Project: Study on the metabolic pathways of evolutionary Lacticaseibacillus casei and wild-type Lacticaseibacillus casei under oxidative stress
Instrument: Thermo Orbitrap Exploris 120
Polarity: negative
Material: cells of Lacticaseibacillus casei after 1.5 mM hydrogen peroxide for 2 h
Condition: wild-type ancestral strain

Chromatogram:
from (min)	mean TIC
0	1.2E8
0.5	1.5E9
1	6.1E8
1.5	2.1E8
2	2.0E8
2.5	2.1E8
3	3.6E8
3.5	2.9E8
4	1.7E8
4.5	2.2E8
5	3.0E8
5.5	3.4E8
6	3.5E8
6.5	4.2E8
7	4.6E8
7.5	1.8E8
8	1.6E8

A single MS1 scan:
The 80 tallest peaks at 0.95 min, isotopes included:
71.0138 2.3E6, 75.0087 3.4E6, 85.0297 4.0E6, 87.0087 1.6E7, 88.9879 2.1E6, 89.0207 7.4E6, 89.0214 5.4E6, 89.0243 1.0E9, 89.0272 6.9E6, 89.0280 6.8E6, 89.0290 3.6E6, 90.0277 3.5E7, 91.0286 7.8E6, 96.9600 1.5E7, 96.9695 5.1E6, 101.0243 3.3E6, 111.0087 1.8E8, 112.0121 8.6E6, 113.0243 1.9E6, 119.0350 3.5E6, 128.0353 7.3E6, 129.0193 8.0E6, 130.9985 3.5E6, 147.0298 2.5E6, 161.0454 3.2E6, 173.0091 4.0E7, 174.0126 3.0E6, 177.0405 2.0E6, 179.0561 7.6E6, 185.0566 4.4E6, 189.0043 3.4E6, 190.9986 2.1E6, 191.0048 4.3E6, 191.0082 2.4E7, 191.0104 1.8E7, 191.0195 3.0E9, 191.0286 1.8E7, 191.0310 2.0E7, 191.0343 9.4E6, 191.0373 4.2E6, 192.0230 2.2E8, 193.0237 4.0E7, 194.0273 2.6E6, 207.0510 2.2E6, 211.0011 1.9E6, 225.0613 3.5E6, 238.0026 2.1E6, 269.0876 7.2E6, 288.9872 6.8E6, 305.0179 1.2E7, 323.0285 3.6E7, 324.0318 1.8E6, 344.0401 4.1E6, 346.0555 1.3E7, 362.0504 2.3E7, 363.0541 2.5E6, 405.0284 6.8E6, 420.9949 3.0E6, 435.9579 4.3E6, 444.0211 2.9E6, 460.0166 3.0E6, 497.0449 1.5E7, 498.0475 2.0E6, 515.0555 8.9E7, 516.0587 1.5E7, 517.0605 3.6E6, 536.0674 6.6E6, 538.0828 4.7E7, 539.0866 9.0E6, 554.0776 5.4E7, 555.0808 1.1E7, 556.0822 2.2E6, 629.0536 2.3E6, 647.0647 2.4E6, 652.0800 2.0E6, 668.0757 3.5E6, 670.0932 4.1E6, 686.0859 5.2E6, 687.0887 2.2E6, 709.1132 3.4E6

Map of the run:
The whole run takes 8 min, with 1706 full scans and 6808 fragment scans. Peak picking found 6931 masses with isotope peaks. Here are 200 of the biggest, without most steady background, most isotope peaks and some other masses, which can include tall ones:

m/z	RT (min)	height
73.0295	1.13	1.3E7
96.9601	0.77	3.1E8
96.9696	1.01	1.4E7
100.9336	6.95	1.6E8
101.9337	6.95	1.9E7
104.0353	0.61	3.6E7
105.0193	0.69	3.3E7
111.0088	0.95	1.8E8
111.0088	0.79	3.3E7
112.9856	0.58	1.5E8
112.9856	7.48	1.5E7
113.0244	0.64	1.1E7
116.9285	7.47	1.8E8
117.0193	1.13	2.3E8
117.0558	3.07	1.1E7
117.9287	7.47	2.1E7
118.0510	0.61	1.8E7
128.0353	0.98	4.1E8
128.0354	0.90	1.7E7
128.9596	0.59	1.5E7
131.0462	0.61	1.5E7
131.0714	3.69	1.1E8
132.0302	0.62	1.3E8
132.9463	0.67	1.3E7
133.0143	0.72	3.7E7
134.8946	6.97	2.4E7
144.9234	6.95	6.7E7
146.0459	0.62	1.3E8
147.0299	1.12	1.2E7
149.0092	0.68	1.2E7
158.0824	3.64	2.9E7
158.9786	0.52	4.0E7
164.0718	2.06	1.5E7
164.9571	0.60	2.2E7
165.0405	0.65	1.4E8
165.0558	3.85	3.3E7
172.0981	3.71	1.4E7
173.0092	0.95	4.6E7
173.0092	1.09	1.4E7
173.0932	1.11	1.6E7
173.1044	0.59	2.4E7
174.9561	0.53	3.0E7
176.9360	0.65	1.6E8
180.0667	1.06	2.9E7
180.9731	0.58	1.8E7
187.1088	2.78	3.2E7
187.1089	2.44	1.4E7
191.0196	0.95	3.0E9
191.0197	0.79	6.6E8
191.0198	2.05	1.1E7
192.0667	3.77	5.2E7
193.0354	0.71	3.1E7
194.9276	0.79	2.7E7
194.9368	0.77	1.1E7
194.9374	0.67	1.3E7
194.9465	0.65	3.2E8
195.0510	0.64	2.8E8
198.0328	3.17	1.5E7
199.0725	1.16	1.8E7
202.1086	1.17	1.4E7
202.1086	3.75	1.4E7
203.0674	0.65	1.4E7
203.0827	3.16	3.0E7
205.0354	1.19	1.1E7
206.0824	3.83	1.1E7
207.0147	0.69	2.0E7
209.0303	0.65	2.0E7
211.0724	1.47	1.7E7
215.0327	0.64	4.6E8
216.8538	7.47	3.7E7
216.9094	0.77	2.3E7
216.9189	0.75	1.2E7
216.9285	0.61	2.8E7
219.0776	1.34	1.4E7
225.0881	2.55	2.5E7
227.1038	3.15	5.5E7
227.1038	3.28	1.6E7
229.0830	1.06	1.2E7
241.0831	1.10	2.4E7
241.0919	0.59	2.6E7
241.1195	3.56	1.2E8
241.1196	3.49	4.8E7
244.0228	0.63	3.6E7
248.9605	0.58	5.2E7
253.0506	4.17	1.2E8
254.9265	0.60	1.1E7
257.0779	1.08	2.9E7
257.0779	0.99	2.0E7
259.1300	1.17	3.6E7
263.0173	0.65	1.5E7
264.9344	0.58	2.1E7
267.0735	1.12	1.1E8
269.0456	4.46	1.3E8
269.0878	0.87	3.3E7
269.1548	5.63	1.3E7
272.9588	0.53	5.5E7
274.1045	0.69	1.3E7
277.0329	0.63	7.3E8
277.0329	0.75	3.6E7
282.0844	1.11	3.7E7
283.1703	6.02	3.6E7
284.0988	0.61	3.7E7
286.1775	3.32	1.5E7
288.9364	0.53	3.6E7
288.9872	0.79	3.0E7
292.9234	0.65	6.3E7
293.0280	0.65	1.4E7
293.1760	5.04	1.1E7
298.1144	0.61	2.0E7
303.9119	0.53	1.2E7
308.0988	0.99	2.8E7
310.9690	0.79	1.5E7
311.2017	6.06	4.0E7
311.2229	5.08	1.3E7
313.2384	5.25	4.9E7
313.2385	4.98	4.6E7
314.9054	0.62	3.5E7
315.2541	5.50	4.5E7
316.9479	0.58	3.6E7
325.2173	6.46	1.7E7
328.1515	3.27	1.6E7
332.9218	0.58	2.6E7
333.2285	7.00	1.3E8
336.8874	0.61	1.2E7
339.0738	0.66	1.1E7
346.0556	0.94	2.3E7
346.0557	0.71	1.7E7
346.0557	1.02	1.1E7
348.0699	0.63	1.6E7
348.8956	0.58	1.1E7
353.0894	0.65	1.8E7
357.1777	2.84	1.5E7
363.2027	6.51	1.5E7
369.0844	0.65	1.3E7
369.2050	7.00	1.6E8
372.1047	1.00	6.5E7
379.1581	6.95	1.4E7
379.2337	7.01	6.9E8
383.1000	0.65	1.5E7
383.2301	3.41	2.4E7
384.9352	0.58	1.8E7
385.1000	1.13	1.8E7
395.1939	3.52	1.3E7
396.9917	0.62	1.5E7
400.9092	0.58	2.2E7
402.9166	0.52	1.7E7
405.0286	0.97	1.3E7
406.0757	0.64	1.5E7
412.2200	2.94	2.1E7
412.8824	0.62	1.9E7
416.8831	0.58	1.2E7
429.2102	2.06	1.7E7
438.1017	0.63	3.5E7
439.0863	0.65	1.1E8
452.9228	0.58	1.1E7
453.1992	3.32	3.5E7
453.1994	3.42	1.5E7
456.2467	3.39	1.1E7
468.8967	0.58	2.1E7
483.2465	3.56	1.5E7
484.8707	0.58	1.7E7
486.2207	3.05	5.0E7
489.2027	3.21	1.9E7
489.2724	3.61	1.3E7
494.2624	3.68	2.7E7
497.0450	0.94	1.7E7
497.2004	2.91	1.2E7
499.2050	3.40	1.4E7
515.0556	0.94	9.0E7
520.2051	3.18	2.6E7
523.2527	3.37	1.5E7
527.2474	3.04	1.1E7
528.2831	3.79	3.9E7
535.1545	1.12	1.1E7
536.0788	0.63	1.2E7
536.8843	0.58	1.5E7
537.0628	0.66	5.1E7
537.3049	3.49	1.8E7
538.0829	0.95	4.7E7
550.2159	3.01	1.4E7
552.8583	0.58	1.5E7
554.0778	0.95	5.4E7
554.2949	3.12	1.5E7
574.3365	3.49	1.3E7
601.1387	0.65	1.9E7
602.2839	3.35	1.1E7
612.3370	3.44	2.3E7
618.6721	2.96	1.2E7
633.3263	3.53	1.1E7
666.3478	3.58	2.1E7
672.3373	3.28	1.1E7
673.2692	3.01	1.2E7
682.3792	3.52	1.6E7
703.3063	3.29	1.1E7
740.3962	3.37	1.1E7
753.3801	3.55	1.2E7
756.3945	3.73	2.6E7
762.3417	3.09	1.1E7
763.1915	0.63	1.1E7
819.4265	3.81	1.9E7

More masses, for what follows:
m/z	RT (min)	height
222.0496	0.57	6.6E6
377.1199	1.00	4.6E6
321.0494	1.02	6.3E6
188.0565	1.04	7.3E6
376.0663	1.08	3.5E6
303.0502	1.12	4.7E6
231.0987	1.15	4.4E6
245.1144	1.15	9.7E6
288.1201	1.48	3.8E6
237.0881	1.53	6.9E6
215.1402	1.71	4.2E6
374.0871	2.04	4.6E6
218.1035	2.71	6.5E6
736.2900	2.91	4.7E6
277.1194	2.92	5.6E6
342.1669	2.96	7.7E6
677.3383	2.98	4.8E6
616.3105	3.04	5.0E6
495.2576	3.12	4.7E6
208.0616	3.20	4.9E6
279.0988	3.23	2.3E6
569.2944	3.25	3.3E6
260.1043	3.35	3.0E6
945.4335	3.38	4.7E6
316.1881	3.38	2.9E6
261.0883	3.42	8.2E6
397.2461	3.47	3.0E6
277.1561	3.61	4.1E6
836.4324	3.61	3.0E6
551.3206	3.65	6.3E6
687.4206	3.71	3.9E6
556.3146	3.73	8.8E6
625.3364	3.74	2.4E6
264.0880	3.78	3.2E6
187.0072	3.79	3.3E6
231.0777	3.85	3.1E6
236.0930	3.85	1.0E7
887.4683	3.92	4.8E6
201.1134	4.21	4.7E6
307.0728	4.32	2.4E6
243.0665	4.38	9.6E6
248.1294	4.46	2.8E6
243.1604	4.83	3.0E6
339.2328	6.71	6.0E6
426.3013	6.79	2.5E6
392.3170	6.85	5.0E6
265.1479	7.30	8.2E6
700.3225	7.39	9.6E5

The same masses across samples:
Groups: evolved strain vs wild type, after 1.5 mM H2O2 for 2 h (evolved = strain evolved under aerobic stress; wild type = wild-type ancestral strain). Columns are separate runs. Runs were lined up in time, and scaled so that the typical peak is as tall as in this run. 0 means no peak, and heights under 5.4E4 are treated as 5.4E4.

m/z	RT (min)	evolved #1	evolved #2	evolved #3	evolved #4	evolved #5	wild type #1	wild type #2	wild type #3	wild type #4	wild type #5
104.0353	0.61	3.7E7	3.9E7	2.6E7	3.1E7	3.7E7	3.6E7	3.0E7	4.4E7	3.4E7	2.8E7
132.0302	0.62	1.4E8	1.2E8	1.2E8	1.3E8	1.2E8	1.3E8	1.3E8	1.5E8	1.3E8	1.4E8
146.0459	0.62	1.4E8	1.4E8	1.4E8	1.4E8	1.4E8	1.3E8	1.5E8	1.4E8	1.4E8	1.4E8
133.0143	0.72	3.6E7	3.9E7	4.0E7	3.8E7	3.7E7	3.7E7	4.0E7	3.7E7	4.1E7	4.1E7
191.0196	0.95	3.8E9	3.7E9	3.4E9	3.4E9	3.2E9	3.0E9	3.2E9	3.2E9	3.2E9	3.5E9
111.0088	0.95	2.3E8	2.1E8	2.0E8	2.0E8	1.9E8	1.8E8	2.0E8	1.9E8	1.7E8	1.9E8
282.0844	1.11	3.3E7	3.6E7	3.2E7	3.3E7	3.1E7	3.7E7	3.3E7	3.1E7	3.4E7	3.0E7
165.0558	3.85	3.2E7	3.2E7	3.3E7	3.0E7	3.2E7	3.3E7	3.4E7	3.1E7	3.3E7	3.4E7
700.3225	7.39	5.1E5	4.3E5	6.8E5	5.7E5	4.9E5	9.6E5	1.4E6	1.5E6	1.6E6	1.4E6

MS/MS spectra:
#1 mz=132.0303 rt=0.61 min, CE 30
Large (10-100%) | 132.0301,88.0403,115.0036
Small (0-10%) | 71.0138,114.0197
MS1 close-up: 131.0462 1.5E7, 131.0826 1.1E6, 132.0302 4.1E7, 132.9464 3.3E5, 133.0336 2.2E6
Aspartic acid, NC(CC(=O)O)C(=O)O; C4H7NO4, [M-H]-. No standard was run.
Candidates for C4H7NO4 [M-H]-, with the chance of each:
  Aspartic acid, NC(CC(=O)O)C(=O)O 0.97
  something else 0.03
Fragment ions:
  132.0301 precursor
  115.0036 C4H3O4- loss of NH3
  114.0197 C4H4NO3- loss of H2O
  88.0403 C3H6NO2- loss of CO2
  71.0138 C3H3O2- loss of CH3NO2

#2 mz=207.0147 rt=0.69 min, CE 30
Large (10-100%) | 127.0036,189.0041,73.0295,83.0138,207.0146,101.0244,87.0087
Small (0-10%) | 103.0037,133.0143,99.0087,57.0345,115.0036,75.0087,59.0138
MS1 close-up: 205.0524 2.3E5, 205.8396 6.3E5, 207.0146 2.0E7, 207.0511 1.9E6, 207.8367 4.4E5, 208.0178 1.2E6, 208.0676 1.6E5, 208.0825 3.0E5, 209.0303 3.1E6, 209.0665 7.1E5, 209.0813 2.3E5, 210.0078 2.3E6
[M-H]- of C6H8O8; best candidate, uncertain: Hydroxycitric acid, O=C(O)CC(O)(C(=O)O)C(O)C(=O)O.
Candidates for C6H8O8 [M-H]-, with the chance of each:
  Hydroxycitric acid, O=C(O)CC(O)(C(=O)O)C(O)C(=O)O 0.52
  2,3-dihydroxypropane-1,1,3-tricarboxylic acid, O=C(O)C(O)C(O)C(C(=O)O)C(=O)O 0.04
  1,3-dihydroxypropane-1,2,3-tricarboxylic acid, O=C(O)C(O)C(C(=O)O)C(O)C(=O)O 0.04
  O=C(O)C(O)C(O)C1(O)OC1C(=O)O 0.04
  something else 0.36
Fragment ions:
  207.0146 precursor
  189.0041 C6H5O7- loss of H2O
  133.0143 C4H5O5- loss of C2H2O3
  127.0036 C5H3O4- loss of CH4O4
  115.0036 C4H3O4- loss of C2H4O4
  103.0037 C3H3O4-
  101.0244 C4H5O3-
  99.0087 C4H3O3-
  87.0087 C3H3O3-
  83.0138 C4H3O2-
  73.0295 C3H5O2-
  57.0345 C3H5O-

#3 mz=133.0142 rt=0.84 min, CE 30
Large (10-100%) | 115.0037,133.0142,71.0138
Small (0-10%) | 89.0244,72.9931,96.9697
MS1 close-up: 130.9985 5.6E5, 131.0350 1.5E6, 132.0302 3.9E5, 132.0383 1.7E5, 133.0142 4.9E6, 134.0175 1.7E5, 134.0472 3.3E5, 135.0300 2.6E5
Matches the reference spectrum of Malic acid. Formula C4H6O5, ion [M-H]-, structure O=C(O)CC(O)C(=O)O.
Fragment ions:
  133.0142 precursor
  115.0037 C4H3O4- loss of H2O
  89.0244 C3H5O3- loss of CO2
  72.9931 C2HO3- loss of C2H4O2
  71.0138 C3H3O2- loss of CH2O3

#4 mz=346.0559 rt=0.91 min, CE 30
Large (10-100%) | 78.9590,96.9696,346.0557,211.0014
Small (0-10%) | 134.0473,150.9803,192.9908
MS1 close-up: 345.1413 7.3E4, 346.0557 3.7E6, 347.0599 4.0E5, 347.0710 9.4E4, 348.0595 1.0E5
adenosine 5'-monophosphate, C10H14N5O7P, [M-H]-, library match (level 2). SMILES Nc1ncnc2c1ncn2C1OC(COP(=O)(O)O)C(O)C1O Alternative with the same formula: 3'-AMP (Nc1ncnc2c1ncn2C1OC(CO)C(OP(=O)(O)O)C1O).
Fragment ions:
  346.0557 precursor
  211.0014 C5H8O7P-
  192.9908 C5H6O6P-
  150.9803 C3H4O5P-
  134.0473 C5H4N5-
  96.9696 H2O4P-
  78.9590 O3P-

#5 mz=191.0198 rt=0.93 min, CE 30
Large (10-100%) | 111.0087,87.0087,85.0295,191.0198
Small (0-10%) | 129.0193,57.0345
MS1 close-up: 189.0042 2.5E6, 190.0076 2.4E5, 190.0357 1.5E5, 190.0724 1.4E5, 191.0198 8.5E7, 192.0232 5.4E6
Neutral formula C6H8O7 ([M-H]-); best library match Citric acid, SMILES O=C(O)CC(O)(CC(=O)O)C(=O)O.
Fragment ions:
  191.0198 precursor
  129.0193 C5H5O4- loss of CH2O3
  111.0087 C5H3O3- loss of CH4O4
  87.0087 C3H3O3-
  85.0295 C4H5O2-
  57.0345 C3H5O-

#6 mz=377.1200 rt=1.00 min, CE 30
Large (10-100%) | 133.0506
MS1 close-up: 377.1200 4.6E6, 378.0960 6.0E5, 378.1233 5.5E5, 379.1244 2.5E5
[2M-H]- of C7H11NO5, probably N-acetyl-dl-glutamic acid, CC(=O)NC(CCC(=O)O)C(=O)O. Another ion of the same compound would help confirm this.
Fragment ions:
  133.0506 C5H9O4-

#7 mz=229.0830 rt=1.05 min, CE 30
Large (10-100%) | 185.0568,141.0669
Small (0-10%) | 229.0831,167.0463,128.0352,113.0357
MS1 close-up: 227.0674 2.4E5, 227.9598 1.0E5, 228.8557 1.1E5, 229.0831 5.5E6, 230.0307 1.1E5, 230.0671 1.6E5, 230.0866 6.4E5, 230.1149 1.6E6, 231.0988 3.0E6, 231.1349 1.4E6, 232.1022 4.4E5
[M-H]- of C9H14N2O5; probably CC(O)C(NC(=O)C1CCC(=O)N1)C(=O)O or a near isomer.
Fragment ions:
  229.0831 precursor
  185.0568 C7H9N2O4- loss of C2H4O
  167.0463 C7H7N2O3- loss of C2H6O2
  141.0669 C6H9N2O2- loss of C3H4O3
  128.0352 C5H6NO3-
  113.0357 C4H5N2O2-

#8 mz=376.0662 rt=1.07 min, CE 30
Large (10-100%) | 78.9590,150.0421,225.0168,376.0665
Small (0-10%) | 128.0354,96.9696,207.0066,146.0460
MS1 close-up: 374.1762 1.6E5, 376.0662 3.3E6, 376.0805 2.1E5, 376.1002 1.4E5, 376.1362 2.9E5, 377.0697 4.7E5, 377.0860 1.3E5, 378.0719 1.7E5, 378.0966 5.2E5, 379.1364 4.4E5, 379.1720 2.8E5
[M-H]- of C11H16N5O8P; a weak lead is COC1C(COP(=O)(O)O)OC(n2cnc3c(=O)[nH]c(N)nc32)C1O or something close to it.
Fragment ions:
  376.0665 precursor
  225.0168 C6H10O7P-
  207.0066 C6H8O6P-
  150.0421 C5H4N5O-
  128.0354 C5H6NO3-
  96.9696 H2O4P-
  78.9590 O3P-

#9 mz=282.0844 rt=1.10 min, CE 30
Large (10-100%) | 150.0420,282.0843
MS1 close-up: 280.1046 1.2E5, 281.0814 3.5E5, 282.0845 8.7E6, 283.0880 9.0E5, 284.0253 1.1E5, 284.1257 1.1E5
[M-H]- of C10H13N5O5; best candidate, uncertain: Guanosine, Nc1nc2c(ncn2C2OC(CO)C(O)C2O)c(=O)[nH]1.
Candidates for C10H13N5O5 [M-H]-, with the chance of each:
  Guanosine, Nc1nc2c(ncn2C2OC(CO)C(O)C2O)c(=O)[nH]1 0.65
  Crotonoside, Nc1nc(O)nc2c1ncn2C1OC(CO)C(O)C1O 0.06
  something else 0.29
Fragment ions:
  282.0843 precursor
  150.0420 C5H4N5O-

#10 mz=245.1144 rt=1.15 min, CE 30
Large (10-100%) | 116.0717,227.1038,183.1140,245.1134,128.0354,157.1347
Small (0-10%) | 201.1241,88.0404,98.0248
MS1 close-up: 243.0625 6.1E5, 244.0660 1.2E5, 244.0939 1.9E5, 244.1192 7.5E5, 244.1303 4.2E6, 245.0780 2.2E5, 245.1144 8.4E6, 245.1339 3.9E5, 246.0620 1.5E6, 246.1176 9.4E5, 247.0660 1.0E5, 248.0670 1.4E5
Formula C10H18N2O5, ion [M-H]-. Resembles Val-Glu (CC(C)C(N)C(=O)NC(CCC(=O)O)C(=O)O) but not peak for peak; possibly an isomer.
Fragment ions:
  245.1134 precursor
  227.1038 C10H15N2O4- loss of H2O
  201.1241 C9H17N2O3- loss of CO2
  183.1140 C9H15N2O2- loss of CH2O3
  157.1347 C8H17N2O- loss of C2O4
  128.0354 C5H6NO3-
  116.0717 C5H10NO2-

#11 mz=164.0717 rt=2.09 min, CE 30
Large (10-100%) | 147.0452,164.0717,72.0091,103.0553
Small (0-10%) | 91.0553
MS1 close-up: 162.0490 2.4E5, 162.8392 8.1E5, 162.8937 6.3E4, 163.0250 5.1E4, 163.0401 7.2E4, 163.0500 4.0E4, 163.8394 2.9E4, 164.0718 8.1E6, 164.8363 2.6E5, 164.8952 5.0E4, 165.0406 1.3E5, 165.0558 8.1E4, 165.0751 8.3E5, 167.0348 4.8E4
Phenylalanine, NC(Cc1ccccc1)C(=O)O; C9H11NO2, [M-H]-. No standard was run.
Candidates for C9H11NO2 [M-H]-, with the chance of each:
  Phenylalanine, NC(Cc1ccccc1)C(=O)O 0.97
  something else 0.03
Fragment ions:
  164.0717 precursor
  147.0452 C9H7O2- loss of NH3
  103.0553 C8H7- loss of CH3NO2
  72.0091 C2H2NO2- loss of C7H8

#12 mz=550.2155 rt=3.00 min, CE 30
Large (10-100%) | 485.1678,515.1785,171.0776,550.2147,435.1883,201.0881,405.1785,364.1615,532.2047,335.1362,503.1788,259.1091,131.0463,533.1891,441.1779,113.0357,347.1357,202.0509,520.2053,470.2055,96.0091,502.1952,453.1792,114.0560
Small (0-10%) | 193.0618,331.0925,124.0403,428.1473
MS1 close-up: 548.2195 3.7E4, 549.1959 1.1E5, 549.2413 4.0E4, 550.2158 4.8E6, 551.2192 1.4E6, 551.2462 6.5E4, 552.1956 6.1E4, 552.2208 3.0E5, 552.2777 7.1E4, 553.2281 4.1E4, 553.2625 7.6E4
[M-H]- of C24H33N5O10; a weak lead is CC(NC(=O)C(N)CC(=O)O)C(=O)NC(Cc1ccc(O)cc1)C(=O)N1CCCC1C(=O)NC(CO)C(=O)O or something close to it.
Candidates for C24H33N5O10 [M-H]-, with the chance of each:
  CC(NC(=O)C(N)CC(=O)O)C(=O)NC(Cc1ccc(O)cc1)C(=O)N1CCCC1C(=O)NC(CO)C(=O)O 0.36
  something else 0.64
Fragment ions:
  550.2147 precursor
  533.1891 C24H29N4O10- loss of NH3
  532.2047 C24H30N5O9- loss of H2O
  520.2053 C23H30N5O9- loss of CH2O
  515.1785 C24H27N4O9- loss of H2O + NH3
  503.1788 C23H27N4O9- loss of CH5NO
  502.1952 C23H28N5O8- loss of CH4O2
  485.1678 C23H25N4O8-
  470.2055 C23H28N5O6- loss of CH4O4
  453.1792 C23H25N4O6-
  435.1883 C20H27N4O7-
  428.1473 C21H22N3O7-
  405.1785 C19H25N4O6-
  364.1615 C15H26NO9-
  347.1357 C16H19N4O5-
  335.1362 C15H19N4O5-
  259.1091 C14H15N2O3-
  202.0509 C11H8NO3-
  201.0881 C8H13N2O4-
  193.0618 C9H9N2O3-
  171.0776 C7H11N2O3-
  131.0463 C4H7N2O3-
  124.0403 C6H6NO2-
  114.0560 C5H8NO2-
  113.0357 C4H5N2O2-
  96.0091 C4H2NO2-

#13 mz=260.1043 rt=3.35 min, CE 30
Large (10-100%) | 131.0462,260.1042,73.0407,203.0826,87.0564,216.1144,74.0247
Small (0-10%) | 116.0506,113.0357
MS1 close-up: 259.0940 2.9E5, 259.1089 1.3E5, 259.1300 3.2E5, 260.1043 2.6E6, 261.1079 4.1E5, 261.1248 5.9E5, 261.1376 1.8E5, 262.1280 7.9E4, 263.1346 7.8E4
[M-H]- of C13H15N3O3; probably Glycyl-tryptophan, NCC(=O)NC(Cc1c[nH]c2ccccc12)C(=O)O or a near isomer.
Fragment ions:
  260.1042 precursor
  216.1144 C12H14N3O- loss of CO2
  203.0826 C11H11N2O2- loss of C2H3NO
  131.0462 C4H7N2O3-
  116.0506 C8H6N-
  113.0357 C4H5N2O2-
  87.0564 C3H7N2O-
  74.0247 C2H4NO2-
  73.0407 C2H5N2O-

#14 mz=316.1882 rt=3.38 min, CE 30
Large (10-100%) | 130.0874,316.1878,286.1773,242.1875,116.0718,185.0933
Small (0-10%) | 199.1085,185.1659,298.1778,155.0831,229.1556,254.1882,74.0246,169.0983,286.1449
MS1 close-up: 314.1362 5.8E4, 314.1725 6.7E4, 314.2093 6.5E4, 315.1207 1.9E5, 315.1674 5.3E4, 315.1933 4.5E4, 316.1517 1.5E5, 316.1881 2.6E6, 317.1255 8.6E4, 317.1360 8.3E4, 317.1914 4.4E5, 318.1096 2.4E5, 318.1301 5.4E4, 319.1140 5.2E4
[M-H]- of C14H27N3O5; a weak lead is Ser-Val-Leu, CC(C)CC(NC(=O)C(NC(=O)C(N)CO)C(C)C)C(=O)O or something close to it.
Fragment ions:
  316.1878 precursor
  298.1778 C14H24N3O4- loss of H2O
  286.1773 C13H24N3O4- loss of CH2O
  254.1882 C13H24N3O2- loss of CH2O3
  242.1875 C12H24N3O2- loss of C2H2O3
  229.1556 C11H21N2O3- loss of C3H5NO2
  199.1085 C9H15N2O3-
  185.1659 C10H21N2O-
  185.0933 C8H13N2O3-
  155.0831 C7H11N2O2-
  130.0874 C6H12NO2-
  116.0718 C5H10NO2-
  74.0246 C2H4NO2-

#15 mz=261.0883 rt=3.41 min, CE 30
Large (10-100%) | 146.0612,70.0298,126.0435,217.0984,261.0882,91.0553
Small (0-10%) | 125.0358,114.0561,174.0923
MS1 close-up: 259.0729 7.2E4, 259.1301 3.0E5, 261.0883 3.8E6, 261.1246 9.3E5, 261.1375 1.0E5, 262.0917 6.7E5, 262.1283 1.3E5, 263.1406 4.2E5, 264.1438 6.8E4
[M-H]- of C13H14N2O4; a weak lead is O=C(O)CC1NC(=O)C(Cc2ccccc2)NC1=O or something close to it.
Fragment ions:
  261.0882 precursor
  217.0984 C12H13N2O2- loss of CO2
  146.0612 C9H8NO-
  126.0435 C5H6N2O2-•
  125.0358 C5H5N2O2-
  114.0561 C5H8NO2-
  91.0553 C7H7-
  70.0298 C3H4NO-

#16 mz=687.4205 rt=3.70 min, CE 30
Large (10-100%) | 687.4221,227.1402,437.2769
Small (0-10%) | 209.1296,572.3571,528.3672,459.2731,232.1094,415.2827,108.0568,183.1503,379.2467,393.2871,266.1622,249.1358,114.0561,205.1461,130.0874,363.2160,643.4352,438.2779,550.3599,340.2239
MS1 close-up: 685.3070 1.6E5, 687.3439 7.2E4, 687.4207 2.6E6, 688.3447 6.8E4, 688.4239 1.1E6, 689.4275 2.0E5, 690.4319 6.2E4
[M-H]- of C34H56N8O7; a weak lead is CC(C)CC(NC(=O)C1CCCN1C(=O)C(CC(C)C)NC(=O)C1CCCN1C(=O)C(CC(C)C)NC(=O)C(N)Cc1cnc[nH]1)C(=O)O or something close to it.
Fragment ions:
  687.4221 precursor
  572.3571 C29H46N7O5-
  528.3672 C28H46N7O3-
  459.2731 C23H35N6O4-
  437.2769 C22H37N4O5-
  393.2871 C21H37N4O3-
  379.2467 C18H31N6O3-
  266.1622 C12H20N5O2-
  249.1358 C12H17N4O2-
  232.1094 C12H14N3O2-
  227.1402 C11H19N2O3-
  209.1296 C11H17N2O2-
  205.1461 C11H17N4-
  183.1503 C10H19N2O-
  130.0874 C6H12NO2-
  114.0561 C5H8NO2-
  108.0568 C5H6N3-

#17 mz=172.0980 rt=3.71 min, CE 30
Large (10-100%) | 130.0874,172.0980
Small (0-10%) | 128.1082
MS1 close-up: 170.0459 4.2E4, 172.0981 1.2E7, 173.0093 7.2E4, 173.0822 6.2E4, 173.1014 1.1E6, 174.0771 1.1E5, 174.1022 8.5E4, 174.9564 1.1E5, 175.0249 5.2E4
[M-H]- of C8H15NO3; a weak lead is N-acetyl-l-leucine, CC(=O)NC(CC(C)C)C(=O)O or something close to it.
Fragment ions:
  172.0980 precursor
  130.0874 C6H12NO2- loss of C2H2O

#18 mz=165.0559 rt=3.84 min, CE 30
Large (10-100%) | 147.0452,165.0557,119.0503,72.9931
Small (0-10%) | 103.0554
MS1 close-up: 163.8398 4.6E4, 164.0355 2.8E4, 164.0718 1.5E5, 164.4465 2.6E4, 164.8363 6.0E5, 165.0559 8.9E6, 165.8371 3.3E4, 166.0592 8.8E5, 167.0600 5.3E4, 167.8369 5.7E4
[M-H]- of 3-phenyllactic acid (C9H10O3); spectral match. O=C(O)C(O)Cc1ccccc1 Alternative with the same formula: Tropic acid (O=C(O)C(CO)c1ccccc1).
Fragment ions:
  165.0557 precursor
  147.0452 C9H7O2- loss of H2O
  119.0503 C8H7O- loss of CH2O2
  103.0554 C8H7- loss of CH2O3
  72.9931 C2HO3- loss of C7H8

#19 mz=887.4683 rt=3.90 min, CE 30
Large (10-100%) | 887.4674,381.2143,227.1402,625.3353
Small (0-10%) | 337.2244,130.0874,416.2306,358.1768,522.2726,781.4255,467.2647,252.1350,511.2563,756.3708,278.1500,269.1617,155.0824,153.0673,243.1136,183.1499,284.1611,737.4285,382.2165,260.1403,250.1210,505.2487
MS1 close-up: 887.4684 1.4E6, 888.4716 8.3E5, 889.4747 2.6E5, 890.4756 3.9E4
[M-H]- of C46H64N8O10; a weak lead is CCC(C)C(NC(=O)C1CCCN1C(=O)CNC(=O)C1CCCN1C(=O)C(Cc1ccccc1)NC(=O)C1CCCN1C(=O)C(Cc1ccc(O)cc1)NC(=O)C(N)C(C)C)C(=O)O or something close to it.
Candidates for C46H64N8O10 [M-H]-, with the chance of each:
  CCC(C)C(NC(=O)C1CCCN1C(=O)CNC(=O)C1CCCN1C(=O)C(Cc1ccccc1)NC(=O)C1CCCN1C(=O)C(Cc1ccc(O)cc1)NC(=O)C(N)C(C)C)C(=O)O 0.31
  something else 0.69
Fragment ions:
  887.4674 precursor
  781.4255 C39H57N8O9-
  756.3708 C40H50N7O8-
  625.3353 C32H45N6O7-
  522.2726 C28H36N5O5-
  467.2647 C25H39O8-
  416.2306 C21H30N5O4-
  381.2143 C18H29N4O5-
  358.1768 C19H24N3O4-
  337.2244 C17H29N4O3-
  269.1617 C12H21N4O3-
  252.1350 C12H18N3O3-
  243.1136 C14H15N2O2-
  227.1402 C11H19N2O3-
  183.1499 C10H19N2O-
  155.0824 C7H11N2O2-
  153.0673 C7H9N2O2-
  130.0874 C6H12NO2-

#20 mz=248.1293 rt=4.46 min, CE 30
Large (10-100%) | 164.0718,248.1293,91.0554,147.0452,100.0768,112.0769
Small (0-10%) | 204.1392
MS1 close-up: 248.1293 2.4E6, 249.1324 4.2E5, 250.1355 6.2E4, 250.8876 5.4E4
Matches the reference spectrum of 2-pentanamido-3-phenylpropanoic acid. Formula C14H19NO3, ion [M-H]-, structure CCCCC(=O)NC(Cc1ccccc1)C(=O)O.
Fragment ions:
  248.1293 precursor
  164.0718 C9H10NO2- from *NC(Cc1ccccc1)C(=O)O
  147.0452 C9H7O2- from *C(Cc1ccccc1)C(=O)O
  112.0769 C6H10NO-
  100.0768 C5H10NO- from *NC(=O)CCCC
  91.0554 C7H7- from *Cc1ccccc1

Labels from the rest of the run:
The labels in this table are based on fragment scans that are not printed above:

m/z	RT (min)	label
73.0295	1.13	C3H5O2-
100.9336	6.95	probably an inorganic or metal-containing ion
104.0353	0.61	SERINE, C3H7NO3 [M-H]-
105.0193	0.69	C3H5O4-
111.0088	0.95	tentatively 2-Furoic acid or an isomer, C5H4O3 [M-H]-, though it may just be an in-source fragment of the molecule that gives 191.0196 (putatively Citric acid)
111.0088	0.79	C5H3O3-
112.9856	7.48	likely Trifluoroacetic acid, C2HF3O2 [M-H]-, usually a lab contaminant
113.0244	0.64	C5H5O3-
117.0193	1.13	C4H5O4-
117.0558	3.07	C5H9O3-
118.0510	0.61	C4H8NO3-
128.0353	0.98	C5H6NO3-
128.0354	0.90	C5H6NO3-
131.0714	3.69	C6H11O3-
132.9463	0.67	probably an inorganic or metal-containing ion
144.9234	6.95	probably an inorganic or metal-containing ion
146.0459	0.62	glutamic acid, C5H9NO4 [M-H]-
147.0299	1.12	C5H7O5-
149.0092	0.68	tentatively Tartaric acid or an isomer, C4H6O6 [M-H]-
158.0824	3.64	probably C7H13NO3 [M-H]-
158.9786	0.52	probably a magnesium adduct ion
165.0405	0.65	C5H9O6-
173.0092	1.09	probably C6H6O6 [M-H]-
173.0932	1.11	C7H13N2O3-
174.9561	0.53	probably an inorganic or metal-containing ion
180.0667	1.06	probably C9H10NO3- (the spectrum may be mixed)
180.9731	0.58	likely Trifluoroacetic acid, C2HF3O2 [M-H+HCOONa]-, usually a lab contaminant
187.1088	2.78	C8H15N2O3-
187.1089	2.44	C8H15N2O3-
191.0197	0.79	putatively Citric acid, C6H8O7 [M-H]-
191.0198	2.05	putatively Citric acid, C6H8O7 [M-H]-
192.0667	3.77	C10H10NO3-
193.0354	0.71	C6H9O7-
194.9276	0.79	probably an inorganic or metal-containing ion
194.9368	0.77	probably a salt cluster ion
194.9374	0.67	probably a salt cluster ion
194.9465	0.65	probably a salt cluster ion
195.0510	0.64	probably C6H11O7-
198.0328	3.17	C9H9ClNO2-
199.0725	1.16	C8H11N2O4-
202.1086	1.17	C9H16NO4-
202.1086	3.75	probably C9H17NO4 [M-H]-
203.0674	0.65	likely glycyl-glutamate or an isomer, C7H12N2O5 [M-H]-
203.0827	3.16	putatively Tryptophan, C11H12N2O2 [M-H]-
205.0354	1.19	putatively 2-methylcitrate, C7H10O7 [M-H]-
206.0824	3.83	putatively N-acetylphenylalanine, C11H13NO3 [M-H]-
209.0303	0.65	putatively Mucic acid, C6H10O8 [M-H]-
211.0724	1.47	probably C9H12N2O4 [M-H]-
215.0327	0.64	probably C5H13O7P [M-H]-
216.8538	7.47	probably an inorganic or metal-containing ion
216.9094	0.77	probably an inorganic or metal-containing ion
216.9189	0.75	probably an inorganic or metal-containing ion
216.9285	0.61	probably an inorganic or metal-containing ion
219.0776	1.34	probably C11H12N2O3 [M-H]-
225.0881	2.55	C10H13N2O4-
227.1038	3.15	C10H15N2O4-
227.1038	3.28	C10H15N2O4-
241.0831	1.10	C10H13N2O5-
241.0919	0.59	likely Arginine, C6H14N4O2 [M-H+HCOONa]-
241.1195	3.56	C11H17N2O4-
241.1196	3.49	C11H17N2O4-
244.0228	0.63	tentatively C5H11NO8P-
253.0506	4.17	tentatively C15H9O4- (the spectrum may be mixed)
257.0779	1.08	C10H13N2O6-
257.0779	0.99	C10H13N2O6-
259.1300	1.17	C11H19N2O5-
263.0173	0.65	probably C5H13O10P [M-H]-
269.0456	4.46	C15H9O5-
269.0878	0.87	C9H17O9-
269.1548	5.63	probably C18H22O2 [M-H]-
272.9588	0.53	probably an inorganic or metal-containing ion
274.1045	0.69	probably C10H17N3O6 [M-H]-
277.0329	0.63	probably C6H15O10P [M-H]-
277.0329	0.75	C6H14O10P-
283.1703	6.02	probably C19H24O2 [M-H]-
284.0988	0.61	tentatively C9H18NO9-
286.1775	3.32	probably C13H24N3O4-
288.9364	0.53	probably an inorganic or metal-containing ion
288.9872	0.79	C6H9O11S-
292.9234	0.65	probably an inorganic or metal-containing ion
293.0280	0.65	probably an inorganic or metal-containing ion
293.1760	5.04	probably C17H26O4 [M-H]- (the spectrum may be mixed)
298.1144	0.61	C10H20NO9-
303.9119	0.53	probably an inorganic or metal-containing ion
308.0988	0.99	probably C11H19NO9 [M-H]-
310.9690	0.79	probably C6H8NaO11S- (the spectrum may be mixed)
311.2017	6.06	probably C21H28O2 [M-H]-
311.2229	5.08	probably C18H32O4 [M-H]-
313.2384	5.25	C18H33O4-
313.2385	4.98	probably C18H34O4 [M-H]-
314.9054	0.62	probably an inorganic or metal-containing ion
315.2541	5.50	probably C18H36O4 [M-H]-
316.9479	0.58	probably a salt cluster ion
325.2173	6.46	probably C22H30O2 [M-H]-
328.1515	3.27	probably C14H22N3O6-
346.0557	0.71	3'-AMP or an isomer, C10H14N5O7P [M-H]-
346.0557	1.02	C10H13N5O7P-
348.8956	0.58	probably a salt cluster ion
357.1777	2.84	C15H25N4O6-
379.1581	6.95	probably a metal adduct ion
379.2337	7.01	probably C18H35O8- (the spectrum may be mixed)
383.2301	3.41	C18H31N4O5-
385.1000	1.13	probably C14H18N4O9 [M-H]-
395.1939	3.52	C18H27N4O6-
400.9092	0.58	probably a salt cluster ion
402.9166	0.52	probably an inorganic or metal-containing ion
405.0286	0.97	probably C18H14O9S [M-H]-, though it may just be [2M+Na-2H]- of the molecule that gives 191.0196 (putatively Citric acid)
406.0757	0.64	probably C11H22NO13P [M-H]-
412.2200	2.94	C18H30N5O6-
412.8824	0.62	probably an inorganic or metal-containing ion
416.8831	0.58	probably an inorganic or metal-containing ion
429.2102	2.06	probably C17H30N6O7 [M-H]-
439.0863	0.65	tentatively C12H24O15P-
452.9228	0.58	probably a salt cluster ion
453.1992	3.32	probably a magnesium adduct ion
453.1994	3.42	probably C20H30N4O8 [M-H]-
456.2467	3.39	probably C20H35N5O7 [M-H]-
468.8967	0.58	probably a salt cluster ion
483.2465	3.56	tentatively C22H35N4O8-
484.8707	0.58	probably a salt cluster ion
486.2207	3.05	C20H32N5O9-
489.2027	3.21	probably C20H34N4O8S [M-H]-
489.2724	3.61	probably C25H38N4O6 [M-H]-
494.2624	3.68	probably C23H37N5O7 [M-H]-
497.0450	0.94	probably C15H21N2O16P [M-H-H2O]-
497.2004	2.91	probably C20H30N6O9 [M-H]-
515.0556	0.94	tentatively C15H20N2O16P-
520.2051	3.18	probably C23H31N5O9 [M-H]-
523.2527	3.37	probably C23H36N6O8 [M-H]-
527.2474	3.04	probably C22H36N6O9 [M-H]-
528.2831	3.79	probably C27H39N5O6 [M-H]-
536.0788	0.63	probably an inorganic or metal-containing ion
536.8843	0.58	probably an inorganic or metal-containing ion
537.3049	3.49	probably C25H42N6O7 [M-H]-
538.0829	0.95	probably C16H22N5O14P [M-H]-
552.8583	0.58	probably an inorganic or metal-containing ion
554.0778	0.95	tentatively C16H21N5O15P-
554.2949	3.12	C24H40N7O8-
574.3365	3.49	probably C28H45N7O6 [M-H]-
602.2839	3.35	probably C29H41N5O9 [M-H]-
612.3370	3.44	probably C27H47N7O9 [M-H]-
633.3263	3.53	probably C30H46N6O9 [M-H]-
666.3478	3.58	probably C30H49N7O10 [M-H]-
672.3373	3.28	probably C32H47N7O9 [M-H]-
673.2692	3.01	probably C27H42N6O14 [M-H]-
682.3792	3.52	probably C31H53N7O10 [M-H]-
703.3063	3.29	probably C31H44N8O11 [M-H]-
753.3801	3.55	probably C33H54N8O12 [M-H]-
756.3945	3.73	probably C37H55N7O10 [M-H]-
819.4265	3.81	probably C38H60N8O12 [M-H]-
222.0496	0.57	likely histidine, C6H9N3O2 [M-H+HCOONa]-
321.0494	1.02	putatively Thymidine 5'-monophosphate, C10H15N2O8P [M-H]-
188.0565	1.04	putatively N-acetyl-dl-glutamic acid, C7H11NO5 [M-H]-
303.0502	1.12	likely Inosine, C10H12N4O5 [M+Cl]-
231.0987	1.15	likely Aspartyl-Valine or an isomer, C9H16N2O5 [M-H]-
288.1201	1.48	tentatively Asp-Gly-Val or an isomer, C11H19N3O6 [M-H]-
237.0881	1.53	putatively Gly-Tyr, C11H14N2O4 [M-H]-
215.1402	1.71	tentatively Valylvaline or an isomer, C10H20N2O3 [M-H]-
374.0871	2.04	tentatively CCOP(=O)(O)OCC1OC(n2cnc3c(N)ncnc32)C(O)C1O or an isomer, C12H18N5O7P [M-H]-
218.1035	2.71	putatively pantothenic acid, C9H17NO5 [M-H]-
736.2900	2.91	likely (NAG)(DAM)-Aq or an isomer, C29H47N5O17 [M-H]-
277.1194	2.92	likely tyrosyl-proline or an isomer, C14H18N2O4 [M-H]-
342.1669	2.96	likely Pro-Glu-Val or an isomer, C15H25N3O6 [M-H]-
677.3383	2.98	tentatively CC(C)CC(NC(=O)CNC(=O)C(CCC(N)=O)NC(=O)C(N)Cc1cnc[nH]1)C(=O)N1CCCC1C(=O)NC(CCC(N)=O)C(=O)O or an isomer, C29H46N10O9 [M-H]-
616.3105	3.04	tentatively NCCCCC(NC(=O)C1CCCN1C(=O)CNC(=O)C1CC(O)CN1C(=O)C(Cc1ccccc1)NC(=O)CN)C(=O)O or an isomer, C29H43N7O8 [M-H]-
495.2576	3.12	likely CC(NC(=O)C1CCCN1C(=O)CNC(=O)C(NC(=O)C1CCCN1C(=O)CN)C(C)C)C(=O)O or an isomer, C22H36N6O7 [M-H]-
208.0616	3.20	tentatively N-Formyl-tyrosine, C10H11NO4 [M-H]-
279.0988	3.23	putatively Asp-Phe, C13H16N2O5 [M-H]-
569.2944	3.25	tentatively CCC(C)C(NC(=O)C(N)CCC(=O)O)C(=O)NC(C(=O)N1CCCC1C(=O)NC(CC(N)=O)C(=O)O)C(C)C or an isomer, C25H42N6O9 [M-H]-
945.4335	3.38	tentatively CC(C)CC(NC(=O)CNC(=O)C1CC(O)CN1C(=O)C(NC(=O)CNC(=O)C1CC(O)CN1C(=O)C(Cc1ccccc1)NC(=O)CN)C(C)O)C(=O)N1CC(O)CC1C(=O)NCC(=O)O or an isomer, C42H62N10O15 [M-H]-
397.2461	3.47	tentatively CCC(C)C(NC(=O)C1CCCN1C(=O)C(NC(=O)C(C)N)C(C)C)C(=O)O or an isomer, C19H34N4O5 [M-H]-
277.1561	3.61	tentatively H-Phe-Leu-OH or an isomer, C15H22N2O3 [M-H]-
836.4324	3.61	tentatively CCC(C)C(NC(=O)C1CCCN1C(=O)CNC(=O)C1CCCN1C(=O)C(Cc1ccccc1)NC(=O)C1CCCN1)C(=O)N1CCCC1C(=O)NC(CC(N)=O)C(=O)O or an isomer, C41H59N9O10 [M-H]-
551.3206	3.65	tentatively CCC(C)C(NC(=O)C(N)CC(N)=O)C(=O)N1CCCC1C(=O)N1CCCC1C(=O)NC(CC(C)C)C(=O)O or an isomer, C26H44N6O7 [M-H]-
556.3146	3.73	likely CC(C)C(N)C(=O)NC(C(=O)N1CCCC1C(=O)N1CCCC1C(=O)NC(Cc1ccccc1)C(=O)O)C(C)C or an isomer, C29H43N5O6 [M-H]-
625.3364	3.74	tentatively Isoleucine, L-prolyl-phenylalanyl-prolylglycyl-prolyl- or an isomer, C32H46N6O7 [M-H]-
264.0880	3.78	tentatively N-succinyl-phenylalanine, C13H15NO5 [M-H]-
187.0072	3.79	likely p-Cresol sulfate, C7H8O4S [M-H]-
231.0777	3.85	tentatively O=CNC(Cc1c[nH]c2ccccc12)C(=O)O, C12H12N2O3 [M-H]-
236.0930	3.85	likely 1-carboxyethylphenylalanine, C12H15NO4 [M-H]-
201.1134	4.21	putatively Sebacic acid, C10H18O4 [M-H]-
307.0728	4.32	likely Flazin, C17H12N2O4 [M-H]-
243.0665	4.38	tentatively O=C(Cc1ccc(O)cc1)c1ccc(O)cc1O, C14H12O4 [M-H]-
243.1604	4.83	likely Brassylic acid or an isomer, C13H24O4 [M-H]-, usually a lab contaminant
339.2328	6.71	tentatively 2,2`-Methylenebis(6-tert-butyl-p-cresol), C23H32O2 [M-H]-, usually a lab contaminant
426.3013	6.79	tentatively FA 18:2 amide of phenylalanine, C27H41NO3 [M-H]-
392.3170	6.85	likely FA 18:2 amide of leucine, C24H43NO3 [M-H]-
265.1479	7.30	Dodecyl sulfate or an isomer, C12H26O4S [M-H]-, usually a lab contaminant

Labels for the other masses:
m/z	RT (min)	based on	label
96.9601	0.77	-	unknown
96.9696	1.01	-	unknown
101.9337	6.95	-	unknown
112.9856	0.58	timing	probably [M-H]- of the molecule that gives 180.9731 (likely Trifluoroacetic acid), usually a lab contaminant
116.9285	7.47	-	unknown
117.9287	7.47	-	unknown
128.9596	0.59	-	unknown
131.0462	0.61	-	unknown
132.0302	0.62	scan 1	Aspartic acid, C4H7NO4 [M-H]-
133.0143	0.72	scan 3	putatively Malic acid, C4H6O5 [M-H]-
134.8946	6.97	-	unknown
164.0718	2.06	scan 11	Phenylalanine, C9H11NO2 [M-H]-
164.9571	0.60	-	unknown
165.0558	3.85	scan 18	putatively 3-phenyllactic acid or an isomer, C9H10O3 [M-H]-
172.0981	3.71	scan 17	tentatively N-acetyl-l-leucine or an isomer, C8H15NO3 [M-H]-
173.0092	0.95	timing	probably [M-H-H2O]- of the molecule that gives 191.0196 (putatively Citric acid)
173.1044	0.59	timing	probably [M-H]- of the molecule that gives 241.0919 (likely Arginine)
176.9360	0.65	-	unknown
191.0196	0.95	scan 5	putatively Citric acid, C6H8O7 [M-H]-
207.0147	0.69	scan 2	tentatively Hydroxycitric acid, C6H8O8 [M-H]-
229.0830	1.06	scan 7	likely CC(O)C(NC(=O)C1CCC(=O)N1)C(=O)O or an isomer, C9H14N2O5 [M-H]-
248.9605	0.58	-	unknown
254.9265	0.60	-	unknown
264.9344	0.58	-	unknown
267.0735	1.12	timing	probably [M-H]- of the molecule that gives 303.0502 (likely Inosine)
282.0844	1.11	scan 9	tentatively Guanosine, C10H13N5O5 [M-H]-
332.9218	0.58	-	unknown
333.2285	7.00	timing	probably [M-H]- of the molecule that gives 379.2337 (C17H34O6)
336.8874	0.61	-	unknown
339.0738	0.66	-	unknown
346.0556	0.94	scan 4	putatively adenosine 5'-monophosphate or an isomer, C10H14N5O7P [M-H]-
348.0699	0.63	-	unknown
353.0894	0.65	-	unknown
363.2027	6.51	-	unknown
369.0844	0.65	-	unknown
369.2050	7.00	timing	probably [M+Cl]- of the molecule that gives 379.2337 (C17H34O6)
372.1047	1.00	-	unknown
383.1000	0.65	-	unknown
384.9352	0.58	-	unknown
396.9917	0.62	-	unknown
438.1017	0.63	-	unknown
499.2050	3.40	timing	probably [M+HCOO]- of the molecule that gives 453.1994 (C20H30N4O8)
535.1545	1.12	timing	probably [2M-H]- of the molecule that gives 303.0502 (likely Inosine)
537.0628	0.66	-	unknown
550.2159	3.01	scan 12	tentatively CC(NC(=O)C(N)CC(=O)O)C(=O)NC(Cc1ccc(O)cc1)C(=O)N1CCCC1C(=O)NC(CO)C(=O)O or an isomer, C24H33N5O10 [M-H]-
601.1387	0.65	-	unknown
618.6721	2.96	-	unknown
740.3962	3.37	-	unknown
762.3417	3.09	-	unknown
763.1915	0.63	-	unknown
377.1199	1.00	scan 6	likely N-acetyl-dl-glutamic acid, C7H11NO5 [2M-H]-
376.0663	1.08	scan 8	tentatively COC1C(COP(=O)(O)O)OC(n2cnc3c(=O)[nH]c(N)nc32)C1O or an isomer, C11H16N5O8P [M-H]-
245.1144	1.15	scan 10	tentatively Val-Glu or an isomer, C10H18N2O5 [M-H]-
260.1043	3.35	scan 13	likely Glycyl-tryptophan or an isomer, C13H15N3O3 [M-H]-
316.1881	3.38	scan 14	tentatively Ser-Val-Leu or an isomer, C14H27N3O5 [M-H]-
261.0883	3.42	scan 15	tentatively O=C(O)CC1NC(=O)C(Cc2ccccc2)NC1=O or an isomer, C13H14N2O4 [M-H]-
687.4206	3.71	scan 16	tentatively CC(C)CC(NC(=O)C1CCCN1C(=O)C(CC(C)C)NC(=O)C1CCCN1C(=O)C(CC(C)C)NC(=O)C(N)Cc1cnc[nH]1)C(=O)O or an isomer, C34H56N8O7 [M-H]-
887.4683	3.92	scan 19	tentatively CCC(C)C(NC(=O)C1CCCN1C(=O)CNC(=O)C1CCCN1C(=O)C(Cc1ccccc1)NC(=O)C1CCCN1C(=O)C(Cc1ccc(O)cc1)NC(=O)C(N)C(C)C)C(=O)O or an isomer, C46H64N8O10 [M-H]-
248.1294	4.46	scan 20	putatively 2-pentanamido-3-phenylpropanoic acid, C14H19NO3 [M-H]-
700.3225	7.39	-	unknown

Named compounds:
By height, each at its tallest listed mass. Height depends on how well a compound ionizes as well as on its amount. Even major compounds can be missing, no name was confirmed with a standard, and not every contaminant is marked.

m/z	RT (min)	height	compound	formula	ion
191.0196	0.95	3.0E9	putatively Citric acid	C6H8O7	[M-H]-
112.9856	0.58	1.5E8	likely Trifluoroacetic acid, usually a lab contaminant	C2HF3O2	probably [M-H]-
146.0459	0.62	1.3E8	glutamic acid	C5H9NO4	[M-H]-
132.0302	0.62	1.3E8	Aspartic acid	C4H7NO4	[M-H]-
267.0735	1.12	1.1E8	likely Inosine	C10H12N4O5	probably [M-H]-
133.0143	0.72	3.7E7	putatively Malic acid	C4H6O5	[M-H]-
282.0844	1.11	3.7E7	tentatively Guanosine	C10H13N5O5	[M-H]-
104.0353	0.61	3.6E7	SERINE	C3H7NO3	[M-H]-
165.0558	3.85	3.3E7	putatively 3-phenyllactic acid or an isomer	C9H10O3	[M-H]-
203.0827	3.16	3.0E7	putatively Tryptophan	C11H12N2O2	[M-H]-
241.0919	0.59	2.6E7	likely Arginine	C6H14N4O2	[M-H+HCOONa]-
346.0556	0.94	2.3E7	putatively adenosine 5'-monophosphate or an isomer	C10H14N5O7P	[M-H]-
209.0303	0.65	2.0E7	putatively Mucic acid	C6H10O8	[M-H]-
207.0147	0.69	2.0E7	tentatively Hydroxycitric acid	C6H8O8	[M-H]-
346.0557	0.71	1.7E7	3'-AMP or an isomer	C10H14N5O7P	[M-H]-
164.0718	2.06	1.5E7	Phenylalanine	C9H11NO2	[M-H]-
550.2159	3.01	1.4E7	tentatively CC(NC(=O)C(N)CC(=O)O)C(=O)NC(Cc1ccc(O)cc1)C(=O)N1CCCC1C(=O)NC(CO)C(=O)O or an isomer	C24H33N5O10	[M-H]-
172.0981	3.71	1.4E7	tentatively N-acetyl-l-leucine or an isomer	C8H15NO3	[M-H]-
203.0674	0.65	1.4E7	likely glycyl-glutamate or an isomer	C7H12N2O5	[M-H]-
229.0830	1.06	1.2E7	likely CC(O)C(NC(=O)C1CCC(=O)N1)C(=O)O or an isomer	C9H14N2O5	[M-H]-
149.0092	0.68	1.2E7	tentatively Tartaric acid or an isomer	C4H6O6	[M-H]-
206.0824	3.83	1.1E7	putatively N-acetylphenylalanine	C11H13NO3	[M-H]-
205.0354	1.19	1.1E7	putatively 2-methylcitrate	C7H10O7	[M-H]-
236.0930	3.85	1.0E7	likely 1-carboxyethylphenylalanine	C12H15NO4	[M-H]-
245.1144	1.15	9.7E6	tentatively Val-Glu or an isomer	C10H18N2O5	[M-H]-
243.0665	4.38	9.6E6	tentatively O=C(Cc1ccc(O)cc1)c1ccc(O)cc1O	C14H12O4	[M-H]-
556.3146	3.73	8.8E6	likely CC(C)C(N)C(=O)NC(C(=O)N1CCCC1C(=O)N1CCCC1C(=O)NC(Cc1ccccc1)C(=O)O)C(C)C or an isomer	C29H43N5O6	[M-H]-
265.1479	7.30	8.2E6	Dodecyl sulfate or an isomer, usually a lab contaminant	C12H26O4S	[M-H]-
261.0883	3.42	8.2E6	tentatively O=C(O)CC1NC(=O)C(Cc2ccccc2)NC1=O or an isomer	C13H14N2O4	[M-H]-
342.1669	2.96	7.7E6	likely Pro-Glu-Val or an isomer	C15H25N3O6	[M-H]-
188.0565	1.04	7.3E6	putatively N-acetyl-dl-glutamic acid	C7H11NO5	[M-H]-
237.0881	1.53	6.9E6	putatively Gly-Tyr	C11H14N2O4	[M-H]-
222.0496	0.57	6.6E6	likely histidine	C6H9N3O2	[M-H+HCOONa]-
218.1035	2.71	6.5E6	putatively pantothenic acid	C9H17NO5	[M-H]-
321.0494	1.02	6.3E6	putatively Thymidine 5'-monophosphate	C10H15N2O8P	[M-H]-
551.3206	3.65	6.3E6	tentatively CCC(C)C(NC(=O)C(N)CC(N)=O)C(=O)N1CCCC1C(=O)N1CCCC1C(=O)NC(CC(C)C)C(=O)O or an isomer	C26H44N6O7	[M-H]-
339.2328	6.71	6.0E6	tentatively 2,2`-Methylenebis(6-tert-butyl-p-cresol), usually a lab contaminant	C23H32O2	[M-H]-
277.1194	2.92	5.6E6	likely tyrosyl-proline or an isomer	C14H18N2O4	[M-H]-
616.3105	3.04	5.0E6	tentatively NCCCCC(NC(=O)C1CCCN1C(=O)CNC(=O)C1CC(O)CN1C(=O)C(Cc1ccccc1)NC(=O)CN)C(=O)O or an isomer	C29H43N7O8	[M-H]-
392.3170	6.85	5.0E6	likely FA 18:2 amide of leucine	C24H43NO3	[M-H]-
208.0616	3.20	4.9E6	tentatively N-Formyl-tyrosine	C10H11NO4	[M-H]-
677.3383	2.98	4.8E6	tentatively CC(C)CC(NC(=O)CNC(=O)C(CCC(N)=O)NC(=O)C(N)Cc1cnc[nH]1)C(=O)N1CCCC1C(=O)NC(CCC(N)=O)C(=O)O or an isomer	C29H46N10O9	[M-H]-
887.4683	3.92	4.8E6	tentatively CCC(C)C(NC(=O)C1CCCN1C(=O)CNC(=O)C1CCCN1C(=O)C(Cc1ccccc1)NC(=O)C1CCCN1C(=O)C(Cc1ccc(O)cc1)NC(=O)C(N)C(C)C)C(=O)O or an isomer	C46H64N8O10	[M-H]-
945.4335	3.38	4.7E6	tentatively CC(C)CC(NC(=O)CNC(=O)C1CC(O)CN1C(=O)C(NC(=O)CNC(=O)C1CC(O)CN1C(=O)C(Cc1ccccc1)NC(=O)CN)C(C)O)C(=O)N1CC(O)CC1C(=O)NCC(=O)O or an isomer	C42H62N10O15	[M-H]-
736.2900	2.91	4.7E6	likely (NAG)(DAM)-Aq or an isomer	C29H47N5O17	[M-H]-
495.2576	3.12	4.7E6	likely CC(NC(=O)C1CCCN1C(=O)CNC(=O)C(NC(=O)C1CCCN1C(=O)CN)C(C)C)C(=O)O or an isomer	C22H36N6O7	[M-H]-
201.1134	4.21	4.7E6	putatively Sebacic acid	C10H18O4	[M-H]-
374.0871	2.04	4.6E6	tentatively CCOP(=O)(O)OCC1OC(n2cnc3c(N)ncnc32)C(O)C1O or an isomer	C12H18N5O7P	[M-H]-
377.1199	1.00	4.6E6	likely N-acetyl-dl-glutamic acid	C7H11NO5	[2M-H]-
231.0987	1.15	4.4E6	likely Aspartyl-Valine or an isomer	C9H16N2O5	[M-H]-
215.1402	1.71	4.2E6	tentatively Valylvaline or an isomer	C10H20N2O3	[M-H]-
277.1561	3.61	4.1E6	tentatively H-Phe-Leu-OH or an isomer	C15H22N2O3	[M-H]-
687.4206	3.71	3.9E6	tentatively CC(C)CC(NC(=O)C1CCCN1C(=O)C(CC(C)C)NC(=O)C1CCCN1C(=O)C(CC(C)C)NC(=O)C(N)Cc1cnc[nH]1)C(=O)O or an isomer	C34H56N8O7	[M-H]-
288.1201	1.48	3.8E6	tentatively Asp-Gly-Val or an isomer	C11H19N3O6	[M-H]-
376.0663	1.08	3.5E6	tentatively COC1C(COP(=O)(O)O)OC(n2cnc3c(=O)[nH]c(N)nc32)C1O or an isomer	C11H16N5O8P	[M-H]-
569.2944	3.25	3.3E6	tentatively CCC(C)C(NC(=O)C(N)CCC(=O)O)C(=O)NC(C(=O)N1CCCC1C(=O)NC(CC(N)=O)C(=O)O)C(C)C or an isomer	C25H42N6O9	[M-H]-
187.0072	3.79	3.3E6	likely p-Cresol sulfate	C7H8O4S	[M-H]-
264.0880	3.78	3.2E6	tentatively N-succinyl-phenylalanine	C13H15NO5	[M-H]-
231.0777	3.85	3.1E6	tentatively O=CNC(Cc1c[nH]c2ccccc12)C(=O)O	C12H12N2O3	[M-H]-
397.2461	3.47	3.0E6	tentatively CCC(C)C(NC(=O)C1CCCN1C(=O)C(NC(=O)C(C)N)C(C)C)C(=O)O or an isomer	C19H34N4O5	[M-H]-
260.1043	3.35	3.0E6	likely Glycyl-tryptophan or an isomer	C13H15N3O3	[M-H]-
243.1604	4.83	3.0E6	likely Brassylic acid or an isomer, usually a lab contaminant	C13H24O4	[M-H]-
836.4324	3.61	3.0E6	tentatively CCC(C)C(NC(=O)C1CCCN1C(=O)CNC(=O)C1CCCN1C(=O)C(Cc1ccccc1)NC(=O)C1CCCN1)C(=O)N1CCCC1C(=O)NC(CC(N)=O)C(=O)O or an isomer	C41H59N9O10	[M-H]-
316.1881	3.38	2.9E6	tentatively Ser-Val-Leu or an isomer	C14H27N3O5	[M-H]-
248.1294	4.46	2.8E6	putatively 2-pentanamido-3-phenylpropanoic acid	C14H19NO3	[M-H]-
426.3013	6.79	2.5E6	tentatively FA 18:2 amide of phenylalanine	C27H41NO3	[M-H]-
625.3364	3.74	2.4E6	tentatively Isoleucine, L-prolyl-phenylalanyl-prolylglycyl-prolyl- or an isomer	C32H46N6O7	[M-H]-
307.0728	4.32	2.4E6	likely Flazin	C17H12N2O4	[M-H]-
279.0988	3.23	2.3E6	putatively Asp-Phe	C13H16N2O5	[M-H]-

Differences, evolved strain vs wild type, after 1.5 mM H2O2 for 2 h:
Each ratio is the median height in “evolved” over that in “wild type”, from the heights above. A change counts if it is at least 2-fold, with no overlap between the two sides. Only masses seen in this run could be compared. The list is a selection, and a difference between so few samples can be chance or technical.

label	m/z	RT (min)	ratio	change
SERINE, C3H7NO3 [M-H]-	104.0353	0.61	1.1	not clearly different
putatively Citric acid, C6H8O7 [M-H]-	191.0196	0.95	1.1	not clearly different
tentatively 2-Furoic acid or an isomer, C5H4O3 [M-H]-, though it may just be an in-source fragment of the molecule that gives 191.0196 (putatively Citric acid)	111.0088	0.95	1.1	not clearly different
glutamic acid, C5H9NO4 [M-H]-	146.0459	0.62	1	not clearly different
tentatively Guanosine, C10H13N5O5 [M-H]-	282.0844	1.11	1	not clearly different
putatively 3-phenyllactic acid or an isomer, C9H10O3 [M-H]-	165.0558	3.85	0.97	not clearly different
putatively Malic acid, C4H6O5 [M-H]-	133.0143	0.72	0.95	not clearly different
Aspartic acid, C4H7NO4 [M-H]-	132.0302	0.62	0.92	not clearly different
unknown	700.3225	7.39	0.36	less in evolved